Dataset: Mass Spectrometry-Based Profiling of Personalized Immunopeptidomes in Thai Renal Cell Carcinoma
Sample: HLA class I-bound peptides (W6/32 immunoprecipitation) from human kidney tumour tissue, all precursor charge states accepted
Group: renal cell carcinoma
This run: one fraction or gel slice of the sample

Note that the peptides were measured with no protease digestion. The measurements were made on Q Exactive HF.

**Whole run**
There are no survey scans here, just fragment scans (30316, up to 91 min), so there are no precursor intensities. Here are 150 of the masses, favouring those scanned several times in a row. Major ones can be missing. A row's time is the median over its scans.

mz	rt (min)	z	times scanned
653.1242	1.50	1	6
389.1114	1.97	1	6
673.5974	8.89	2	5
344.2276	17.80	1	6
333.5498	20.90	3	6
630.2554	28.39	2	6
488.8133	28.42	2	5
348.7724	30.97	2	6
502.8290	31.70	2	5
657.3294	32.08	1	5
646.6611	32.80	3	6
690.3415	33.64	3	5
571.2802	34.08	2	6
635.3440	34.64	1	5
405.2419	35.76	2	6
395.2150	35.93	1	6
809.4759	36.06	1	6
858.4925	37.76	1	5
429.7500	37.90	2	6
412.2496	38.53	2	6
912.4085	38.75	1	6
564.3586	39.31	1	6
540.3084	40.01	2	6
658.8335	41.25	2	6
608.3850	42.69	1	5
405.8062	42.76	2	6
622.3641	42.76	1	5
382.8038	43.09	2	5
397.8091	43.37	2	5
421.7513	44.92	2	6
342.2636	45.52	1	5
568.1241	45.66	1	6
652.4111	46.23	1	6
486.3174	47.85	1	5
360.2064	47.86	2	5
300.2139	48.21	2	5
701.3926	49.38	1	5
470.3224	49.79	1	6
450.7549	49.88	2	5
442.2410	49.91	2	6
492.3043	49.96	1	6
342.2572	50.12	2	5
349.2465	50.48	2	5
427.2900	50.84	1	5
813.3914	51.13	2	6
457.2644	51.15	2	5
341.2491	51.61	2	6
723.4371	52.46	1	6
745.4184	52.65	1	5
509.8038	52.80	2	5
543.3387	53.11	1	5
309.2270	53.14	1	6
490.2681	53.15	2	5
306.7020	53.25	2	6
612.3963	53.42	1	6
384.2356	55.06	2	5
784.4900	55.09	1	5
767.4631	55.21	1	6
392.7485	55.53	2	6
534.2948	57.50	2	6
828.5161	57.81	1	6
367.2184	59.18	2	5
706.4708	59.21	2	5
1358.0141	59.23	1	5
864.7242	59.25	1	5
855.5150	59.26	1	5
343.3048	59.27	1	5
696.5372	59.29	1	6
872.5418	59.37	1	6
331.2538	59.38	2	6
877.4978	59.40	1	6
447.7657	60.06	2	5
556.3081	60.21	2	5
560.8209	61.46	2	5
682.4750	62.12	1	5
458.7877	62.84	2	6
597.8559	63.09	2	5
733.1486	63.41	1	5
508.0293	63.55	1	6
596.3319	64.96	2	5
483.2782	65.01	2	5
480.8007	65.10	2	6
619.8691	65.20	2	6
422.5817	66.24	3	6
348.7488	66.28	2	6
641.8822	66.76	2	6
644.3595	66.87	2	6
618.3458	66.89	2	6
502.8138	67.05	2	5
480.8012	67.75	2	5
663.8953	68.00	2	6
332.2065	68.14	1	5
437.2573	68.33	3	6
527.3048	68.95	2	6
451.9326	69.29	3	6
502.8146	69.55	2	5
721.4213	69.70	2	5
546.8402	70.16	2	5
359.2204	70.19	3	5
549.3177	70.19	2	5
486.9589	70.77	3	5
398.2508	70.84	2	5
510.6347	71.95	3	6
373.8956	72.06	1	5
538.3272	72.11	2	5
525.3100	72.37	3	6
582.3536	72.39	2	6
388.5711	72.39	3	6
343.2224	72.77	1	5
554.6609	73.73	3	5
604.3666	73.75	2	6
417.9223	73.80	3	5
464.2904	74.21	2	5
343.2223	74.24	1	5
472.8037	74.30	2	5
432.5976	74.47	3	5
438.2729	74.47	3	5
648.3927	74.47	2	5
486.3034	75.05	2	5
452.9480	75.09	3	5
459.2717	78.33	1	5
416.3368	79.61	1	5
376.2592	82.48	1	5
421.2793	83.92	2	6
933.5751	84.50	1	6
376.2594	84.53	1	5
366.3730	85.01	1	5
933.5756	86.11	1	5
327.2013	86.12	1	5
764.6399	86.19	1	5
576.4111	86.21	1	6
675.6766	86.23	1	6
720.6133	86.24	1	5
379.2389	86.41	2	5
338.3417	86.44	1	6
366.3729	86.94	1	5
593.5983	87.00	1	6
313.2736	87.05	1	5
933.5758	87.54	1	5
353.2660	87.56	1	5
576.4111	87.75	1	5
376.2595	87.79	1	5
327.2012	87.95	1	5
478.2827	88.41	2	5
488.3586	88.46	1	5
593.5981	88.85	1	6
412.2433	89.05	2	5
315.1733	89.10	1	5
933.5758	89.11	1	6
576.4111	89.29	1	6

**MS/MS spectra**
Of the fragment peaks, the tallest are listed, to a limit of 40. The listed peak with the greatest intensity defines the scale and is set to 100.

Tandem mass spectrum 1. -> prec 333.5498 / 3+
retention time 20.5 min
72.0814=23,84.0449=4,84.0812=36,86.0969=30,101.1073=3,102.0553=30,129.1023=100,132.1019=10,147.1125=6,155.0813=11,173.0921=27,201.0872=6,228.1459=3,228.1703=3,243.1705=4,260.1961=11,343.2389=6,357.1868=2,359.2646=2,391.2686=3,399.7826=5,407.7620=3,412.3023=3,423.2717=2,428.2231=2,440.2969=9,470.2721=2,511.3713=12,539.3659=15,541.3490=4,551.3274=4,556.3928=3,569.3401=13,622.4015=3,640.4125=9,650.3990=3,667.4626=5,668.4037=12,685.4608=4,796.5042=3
Marked peaks:
mz,ion
132.1019,y1 +I
685.4608,y6
343.2389,y6++
541.3490,b5
640.4125,b6 +V
622.4015,b6-H2O
101.1073,a1
72.0814,Imm-V
84.0449,Imm-Q-NH3
84.0812,Imm-K-NH3
86.0969,Imm-L/I
Ranked matches:
* KQGKVVQVI - 85%
Source protein: Large ribosomal subunit protein uL24m (MRPL24, Q96A35)

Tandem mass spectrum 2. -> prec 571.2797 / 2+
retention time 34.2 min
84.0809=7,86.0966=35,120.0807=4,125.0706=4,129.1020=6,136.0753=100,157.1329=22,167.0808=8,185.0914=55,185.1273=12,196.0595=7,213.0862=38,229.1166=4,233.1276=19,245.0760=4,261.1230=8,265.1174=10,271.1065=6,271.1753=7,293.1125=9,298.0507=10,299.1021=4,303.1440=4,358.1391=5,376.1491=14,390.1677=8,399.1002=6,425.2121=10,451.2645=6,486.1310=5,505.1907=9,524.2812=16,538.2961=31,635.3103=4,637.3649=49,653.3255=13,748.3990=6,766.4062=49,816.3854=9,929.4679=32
Marked peaks:
mz,ion
451.2645,y3 +YRI
538.2961,y4 +S
637.3649,y5 +V
766.4062,y6 +E
929.4679,y7 +Y
213.0862,b2 +DP
376.1491,b3 +Y
505.1907,b4 +E
271.1753,y2-NH3
748.3990,y6-H2O
358.1391,b3-H2O
185.0914,a2
229.1166,int. EV
233.1276,int. PY-CO
261.1230,int. PY
265.1174,int. YE-CO
293.1125,int. YE
86.0966,Imm-L/I
136.0753,Imm-Y
Ranked matches:
* DPYEVSYRI - 99%
Source protein: Protein BTG1 (BTG1, P62324) (or a close relative)

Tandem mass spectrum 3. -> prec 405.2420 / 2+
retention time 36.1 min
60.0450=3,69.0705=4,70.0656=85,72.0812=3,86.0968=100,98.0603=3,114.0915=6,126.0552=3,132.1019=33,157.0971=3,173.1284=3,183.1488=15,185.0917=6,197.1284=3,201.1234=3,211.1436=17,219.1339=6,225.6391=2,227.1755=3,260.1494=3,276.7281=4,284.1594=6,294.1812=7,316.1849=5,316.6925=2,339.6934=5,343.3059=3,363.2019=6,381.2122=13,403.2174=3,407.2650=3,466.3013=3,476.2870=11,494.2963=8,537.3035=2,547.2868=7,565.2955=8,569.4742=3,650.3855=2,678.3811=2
Marked peaks:
mz,ion
132.1019,y1 +I
219.1339,y2 +S
316.1849,y3 +P
403.2174,y4 +S
211.1436,b2 +IP
407.2650,b4 +PV
494.2963,b5 +S
678.3811,b7 +PS
114.0915,y1-H2O
201.1234,y2-H2O
476.2870,b5-H2O
183.1488,a2
466.3013,a5
650.3855,a7
157.0971,int. SP-CO
185.0917,int. SP
197.1284,int. PV
284.1594,int. PVS
294.1812,int. PPV
381.2122,int. PPVS
565.2955,int. PPVSPS
60.0450,Imm-S
70.0656,Imm-P
72.0812,Imm-V
86.0968,Imm-L/I
Ranked matches:
* IPPVSPSI - 95%
Source protein: Arrestin domain-containing protein 3 (ARRDC3, Q96B67)

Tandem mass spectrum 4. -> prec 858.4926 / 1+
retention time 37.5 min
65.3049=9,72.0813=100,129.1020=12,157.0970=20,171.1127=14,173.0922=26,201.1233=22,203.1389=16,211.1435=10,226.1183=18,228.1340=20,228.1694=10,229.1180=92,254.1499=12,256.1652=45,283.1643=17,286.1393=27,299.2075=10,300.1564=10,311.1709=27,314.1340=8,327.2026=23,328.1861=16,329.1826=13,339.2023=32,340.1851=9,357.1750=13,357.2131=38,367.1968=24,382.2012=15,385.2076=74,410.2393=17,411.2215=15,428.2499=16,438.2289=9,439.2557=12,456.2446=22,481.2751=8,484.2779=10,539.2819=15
Marked peaks:
mz,ion
229.1180,b2 +LD
328.1861,b3 +V
385.2076,b4 +G
456.2446,b5 +A
173.0922,y2-H2O
367.1968,b4-H2O
438.2289,b5-H2O
201.1233,a2
357.2131,a4
428.2499,a5
228.1340,int. VGA
327.2026,int. VGAV
72.0813,Imm-V
Ranked matches:
* LDVGAVIAT - 55%
* VEVGVATAL - 30%
Different peptides fit this precursor.

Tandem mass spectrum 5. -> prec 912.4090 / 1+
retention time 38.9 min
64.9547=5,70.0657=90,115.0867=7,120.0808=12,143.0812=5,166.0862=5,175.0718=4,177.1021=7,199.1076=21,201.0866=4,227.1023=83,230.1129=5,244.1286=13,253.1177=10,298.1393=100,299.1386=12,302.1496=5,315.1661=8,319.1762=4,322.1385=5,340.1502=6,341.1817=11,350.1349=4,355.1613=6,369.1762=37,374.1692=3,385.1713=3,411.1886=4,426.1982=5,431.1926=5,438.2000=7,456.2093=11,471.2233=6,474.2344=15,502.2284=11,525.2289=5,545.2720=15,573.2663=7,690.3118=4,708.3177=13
Marked peaks:
mz,ion
166.0862,y1 +F
253.1177,y2 +S
340.1502,y3 +S
411.1886,y4 +A
708.3177,y7 +PEA
302.1496,b3 +GFP
431.1926,b4 +E
502.2284,b5 +A
573.2663,b6 +A
322.1385,y3-H2O
690.3118,y7-H2O
177.1021,a2
474.2344,a5
545.2720,a6
230.1129,int. AAS
298.1393,int. PEA
369.1762,int. PEAA
374.1692,int. FPE
456.2093,int. PEAAS
70.0657,Imm-P
120.0808,Imm-F
Ranked matches:
* GFPEAASSF - 99%
Source protein: Sterol carrier protein 2 (SCP2, P22307)

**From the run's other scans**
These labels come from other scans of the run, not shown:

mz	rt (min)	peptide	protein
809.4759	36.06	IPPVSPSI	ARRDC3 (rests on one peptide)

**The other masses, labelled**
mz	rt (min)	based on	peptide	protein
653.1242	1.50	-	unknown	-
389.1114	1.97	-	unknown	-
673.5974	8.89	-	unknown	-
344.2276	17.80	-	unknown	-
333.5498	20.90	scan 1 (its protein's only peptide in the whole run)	KQGKVVQVI	MRPL24 (rests on one peptide)
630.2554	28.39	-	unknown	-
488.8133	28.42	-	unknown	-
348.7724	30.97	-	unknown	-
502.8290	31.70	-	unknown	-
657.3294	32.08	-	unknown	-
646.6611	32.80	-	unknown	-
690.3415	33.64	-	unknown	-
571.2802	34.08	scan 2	DPYEVSYRI	BTG1 (or a close relative)
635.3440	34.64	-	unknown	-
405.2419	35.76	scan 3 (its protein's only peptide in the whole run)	IPPVSPSI	ARRDC3 (rests on one peptide)
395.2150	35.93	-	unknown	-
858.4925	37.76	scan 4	LDVGAVIAT (uncertain)	-
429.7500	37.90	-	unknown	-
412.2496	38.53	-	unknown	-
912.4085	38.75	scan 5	GFPEAASSF	SCP2
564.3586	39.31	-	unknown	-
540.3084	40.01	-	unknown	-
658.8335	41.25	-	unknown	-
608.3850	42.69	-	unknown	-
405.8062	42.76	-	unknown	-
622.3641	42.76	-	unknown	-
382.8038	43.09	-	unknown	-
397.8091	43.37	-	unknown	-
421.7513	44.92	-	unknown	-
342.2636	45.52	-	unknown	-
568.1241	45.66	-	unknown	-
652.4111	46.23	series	probably a PEG-type polymer or detergent, one of a series 44.026 Da apart in neutral mass	-
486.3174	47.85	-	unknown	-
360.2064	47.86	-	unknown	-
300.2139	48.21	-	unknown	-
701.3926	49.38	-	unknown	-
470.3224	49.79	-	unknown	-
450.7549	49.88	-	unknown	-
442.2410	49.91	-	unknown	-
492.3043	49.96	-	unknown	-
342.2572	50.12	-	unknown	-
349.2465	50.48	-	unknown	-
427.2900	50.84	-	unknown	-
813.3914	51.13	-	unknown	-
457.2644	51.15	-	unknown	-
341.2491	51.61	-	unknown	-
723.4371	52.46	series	probably a PEG-type polymer or detergent, one of a series 44.026 Da apart in neutral mass	-
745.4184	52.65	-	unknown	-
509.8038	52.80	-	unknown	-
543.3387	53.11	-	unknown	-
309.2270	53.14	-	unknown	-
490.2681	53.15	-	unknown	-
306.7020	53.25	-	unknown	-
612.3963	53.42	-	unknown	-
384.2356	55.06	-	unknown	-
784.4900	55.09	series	probably a PEG-type polymer or detergent, one of a series 44.026 Da apart in neutral mass	-
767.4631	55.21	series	probably a PEG-type polymer or detergent, one of a series 44.026 Da apart in neutral mass	-
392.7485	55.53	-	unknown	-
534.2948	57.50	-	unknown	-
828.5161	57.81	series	probably a PEG-type polymer or detergent, one of a series 44.026 Da apart in neutral mass	-
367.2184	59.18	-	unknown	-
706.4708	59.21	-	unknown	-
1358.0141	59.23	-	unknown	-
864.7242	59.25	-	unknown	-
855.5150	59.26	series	probably a PEG-type polymer or detergent, one of a series 44.026 Da apart in neutral mass	-
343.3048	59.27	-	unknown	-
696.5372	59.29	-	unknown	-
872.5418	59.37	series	probably a PEG-type polymer or detergent, one of a series 44.026 Da apart in neutral mass	-
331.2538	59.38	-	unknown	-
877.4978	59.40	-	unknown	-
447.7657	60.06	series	probably a PEG-type polymer or detergent, one of a series 44.026 Da apart in neutral mass	-
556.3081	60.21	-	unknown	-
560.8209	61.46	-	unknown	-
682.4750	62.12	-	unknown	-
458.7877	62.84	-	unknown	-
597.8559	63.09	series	probably a PEG-type polymer or detergent, one of a series 44.026 Da apart in neutral mass	-
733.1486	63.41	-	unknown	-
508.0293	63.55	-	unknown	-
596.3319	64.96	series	probably a PEG-type polymer or detergent, one of a series 44.026 Da apart in neutral mass	-
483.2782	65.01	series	probably a PEG-type polymer or detergent, one of a series 44.026 Da apart in neutral mass	-
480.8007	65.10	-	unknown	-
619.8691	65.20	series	probably a PEG-type polymer or detergent, one of a series 44.026 Da apart in neutral mass	-
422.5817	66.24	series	probably a PEG-type polymer or detergent, one of a series 44.026 Da apart in neutral mass	-
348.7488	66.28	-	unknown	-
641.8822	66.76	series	probably a PEG-type polymer or detergent, one of a series 44.026 Da apart in neutral mass	-
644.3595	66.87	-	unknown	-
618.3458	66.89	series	probably a PEG-type polymer or detergent, one of a series 44.026 Da apart in neutral mass	-
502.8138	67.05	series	probably a PEG-type polymer or detergent, one of a series 44.026 Da apart in neutral mass	-
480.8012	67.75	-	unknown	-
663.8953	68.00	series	probably a PEG-type polymer or detergent, one of a series 44.026 Da apart in neutral mass	-
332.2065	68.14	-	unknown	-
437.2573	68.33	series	probably a PEG-type polymer or detergent, one of a series 44.026 Da apart in neutral mass	-
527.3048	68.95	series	probably a PEG-type polymer or detergent, one of a series 44.026 Da apart in neutral mass	-
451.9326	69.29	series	probably a PEG-type polymer or detergent, one of a series 44.026 Da apart in neutral mass	-
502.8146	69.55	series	probably a PEG-type polymer or detergent, one of a series 44.026 Da apart in neutral mass	-
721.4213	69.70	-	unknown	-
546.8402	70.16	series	probably a PEG-type polymer or detergent, one of a series 44.026 Da apart in neutral mass	-
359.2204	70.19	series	probably a PEG-type polymer or detergent, one of a series 44.026 Da apart in neutral mass	-
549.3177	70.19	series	probably a PEG-type polymer or detergent, one of a series 44.026 Da apart in neutral mass	-
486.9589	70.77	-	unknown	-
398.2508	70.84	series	probably a PEG-type polymer or detergent, one of a series 44.026 Da apart in neutral mass	-
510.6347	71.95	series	probably a PEG-type polymer or detergent, one of a series 44.026 Da apart in neutral mass	-
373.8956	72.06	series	probably a PEG-type polymer or detergent, one of a series 44.026 Da apart in neutral mass	-
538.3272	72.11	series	probably a PEG-type polymer or detergent, one of a series 44.026 Da apart in neutral mass	-
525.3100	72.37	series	probably a PEG-type polymer or detergent, one of a series 44.026 Da apart in neutral mass	-
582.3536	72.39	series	probably a PEG-type polymer or detergent, one of a series 44.026 Da apart in neutral mass	-
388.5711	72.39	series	probably a PEG-type polymer or detergent, one of a series 44.026 Da apart in neutral mass	-
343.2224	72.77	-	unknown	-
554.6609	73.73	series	probably a PEG-type polymer or detergent, one of a series 44.026 Da apart in neutral mass	-
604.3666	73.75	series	probably a PEG-type polymer or detergent, one of a series 44.026 Da apart in neutral mass	-
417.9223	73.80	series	probably a PEG-type polymer or detergent, one of a series 44.026 Da apart in neutral mass	-
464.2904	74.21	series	probably a PEG-type polymer or detergent, one of a series 44.026 Da apart in neutral mass	-
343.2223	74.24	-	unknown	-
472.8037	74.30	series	probably a PEG-type polymer or detergent, one of a series 44.026 Da apart in neutral mass	-
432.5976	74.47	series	probably a PEG-type polymer or detergent, one of a series 44.026 Da apart in neutral mass	-
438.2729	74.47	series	probably a PEG-type polymer or detergent, one of a series 44.026 Da apart in neutral mass	-
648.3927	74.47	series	probably a PEG-type polymer or detergent, one of a series 44.026 Da apart in neutral mass	-
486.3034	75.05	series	probably a PEG-type polymer or detergent, one of a series 44.026 Da apart in neutral mass	-
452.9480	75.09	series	probably a PEG-type polymer or detergent, one of a series 44.026 Da apart in neutral mass	-
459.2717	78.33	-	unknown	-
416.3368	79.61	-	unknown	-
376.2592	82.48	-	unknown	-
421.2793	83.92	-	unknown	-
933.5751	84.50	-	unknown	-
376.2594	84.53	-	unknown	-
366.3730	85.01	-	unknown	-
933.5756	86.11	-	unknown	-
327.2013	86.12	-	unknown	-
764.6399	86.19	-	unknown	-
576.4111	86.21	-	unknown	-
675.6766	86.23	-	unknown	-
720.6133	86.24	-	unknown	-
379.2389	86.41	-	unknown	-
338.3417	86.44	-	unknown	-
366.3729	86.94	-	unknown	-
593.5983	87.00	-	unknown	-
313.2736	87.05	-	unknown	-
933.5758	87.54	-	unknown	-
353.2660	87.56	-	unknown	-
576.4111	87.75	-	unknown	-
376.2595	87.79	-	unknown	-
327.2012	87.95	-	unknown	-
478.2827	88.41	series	probably a PEG-type polymer or detergent, one of a series 44.026 Da apart in neutral mass	-
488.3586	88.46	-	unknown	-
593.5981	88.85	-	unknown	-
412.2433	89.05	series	probably a PEG-type polymer or detergent, one of a series 44.026 Da apart in neutral mass	-
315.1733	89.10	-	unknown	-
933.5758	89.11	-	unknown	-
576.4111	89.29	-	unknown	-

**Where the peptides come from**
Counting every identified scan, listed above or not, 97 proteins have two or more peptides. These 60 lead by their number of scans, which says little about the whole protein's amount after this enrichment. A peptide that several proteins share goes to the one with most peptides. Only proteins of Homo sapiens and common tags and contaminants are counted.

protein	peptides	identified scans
Beta-casein (CSN2, P02666, Bos taurus), a common contaminant	21	57
Nesprin-2 (SYNE2, Q8WXH0)	9	20
Neuroblast differentiation-associated protein AHNAK (AHNAK, Q09666)	11	17
Vimentin (VIM, P08670)	10	14
Heat shock cognate 71 kDa protein (HSPA8, P11142)	5	11
Perilipin-2 (PLIN2, Q99541)	4	11
Protein BTG1 (BTG1, P62324) (or a close relative)	2	10
Keratin, type II cytoskeletal 8 (KRT8, P05787)	6	8
Keratin, type I cytoskeletal 18 (KRT18, P05783)	4	8
Sterol carrier protein 2 (SCP2, P22307)	2	8
Aryl hydrocarbon receptor (AHR, P35869)	2	8
Ankyrin-2 (ANK2, Q01484)	4	7
SPARC-like protein 1 (SPARCL1, Q14515)	3	7
Eukaryotic translation initiation factor 3 subunit C-like protein (EIF3CL, B5ME19) (or a close relative)	2	7
Plasmanylethanolamine desaturase 1 (PEDS1, A5PLL7)	2	7
Protein NDRG1 (NDRG1, Q92597)	2	7
Keratin, type II cytoskeletal 5 (KRT5, P13647), a common contaminant	3	6
Myosin-9 (MYH9, P35579)	3	6
Serine/threonine-protein kinase WNK1 (WNK1, Q9H4A3)	4	5
Poly(rC)-binding protein 1 (PCBP1, Q15365)	2	5
A-kinase anchor protein 1, mitochondrial (AKAP1, Q92667)	2	5
DAZ-associated protein 2 (DAZAP2, Q15038)	2	5
KH domain-containing RNA-binding protein QKI (QKI, Q96PU8)	2	5
Cysteine-rich protein 2 (CRIP2, P52943)	2	5
Apolipoprotein A-IV (APOA4, P06727)	4	4
Hemoglobin subunit alpha (HBA1, P69905)	4	4
Eukaryotic initiation factor 4A-II (EIF4A2, Q14240)	3	4
Alpha-S1-casein (CSN1S1, P02662, Bos taurus), a common contaminant	3	4
Catenin alpha-1 (CTNNA1, P35221)	2	4
Protein diaphanous homolog 1 (DIAPH1, O60610)	2	4
Proliferating cell nuclear antigen (PCNA, P12004)	2	4
T-complex protein 1 subunit beta (CCT2, P78371)	2	4
Vacuolar protein sorting-associated protein 45 (VPS45, Q9NRW7)	2	4
SWI/SNF-related matrix-associated actin-dependent regulator of chromatin subfamily A member 2 (SMARCA2, P51531)	2	4
Acyl-CoA dehydrogenase family member 10 (ACAD10, Q6JQN1)	2	4
U5 small nuclear ribonucleoprotein 200 kDa helicase (SNRNP200, O75643)	2	4
Myomegalin (PDE4DIP, Q5VU43)	2	4
Histone H3.3 (H3-3A, P84243) (or a close relative)	3	3
Plectin (PLEC, Q15149)	3	3
Junction plakoglobin (JUP, P14923)	3	3
Ras GTPase-activating-like protein IQGAP1 (IQGAP1, P46940)	3	3
Neuferricin (CYB5D2, Q8WUJ1)	2	3
Paraneoplastic antigen Ma2 (PNMA2, Q9UL42)	2	3
Pre-mRNA-processing-splicing factor 8 (PRPF8, Q6P2Q9)	2	3
Heterogeneous nuclear ribonucleoprotein U-like protein 2 (HNRNPUL2, Q1KMD3)	2	3
Kinectin (KTN1, Q86UP2)	2	3
Leucine-rich repeat serine/threonine-protein kinase 2 (LRRK2, Q5S007)	2	3
Structural maintenance of chromosomes flexible hinge domain-containing protein 1 (SMCHD1, A6NHR9)	2	3
Spectrin beta chain, non-erythrocytic 1 (SPTBN1, Q01082)	2	3
Complement C4-A (C4A, P0C0L4) (or a close relative)	2	3
Prefoldin subunit 1 (PFDN1, O60925)	2	3
ADP-ribosylation factor 1 (ARF1, P84077) (or a close relative)	2	3
Enhancer of mRNA-decapping protein 4 (EDC4, Q6P2E9)	2	3
Elongator complex protein 1 (ELP1, O95163)	2	3
Filamin-B (FLNB, O75369)	2	3
KH domain-containing, RNA-binding, signal transduction-associated protein 1 (KHDRBS1, Q07666)	2	3
LIM and calponin homology domains-containing protein 1 (LIMCH1, Q9UPQ0)	2	3
BBSome complex assembly protein BBS10 (BBS10, Q8TAM1)	2	3
Protocadherin gamma-B2 (PCDHGB2, Q9Y5G2)	2	3
Dynactin subunit 2 (DCTN2, Q13561)	2	3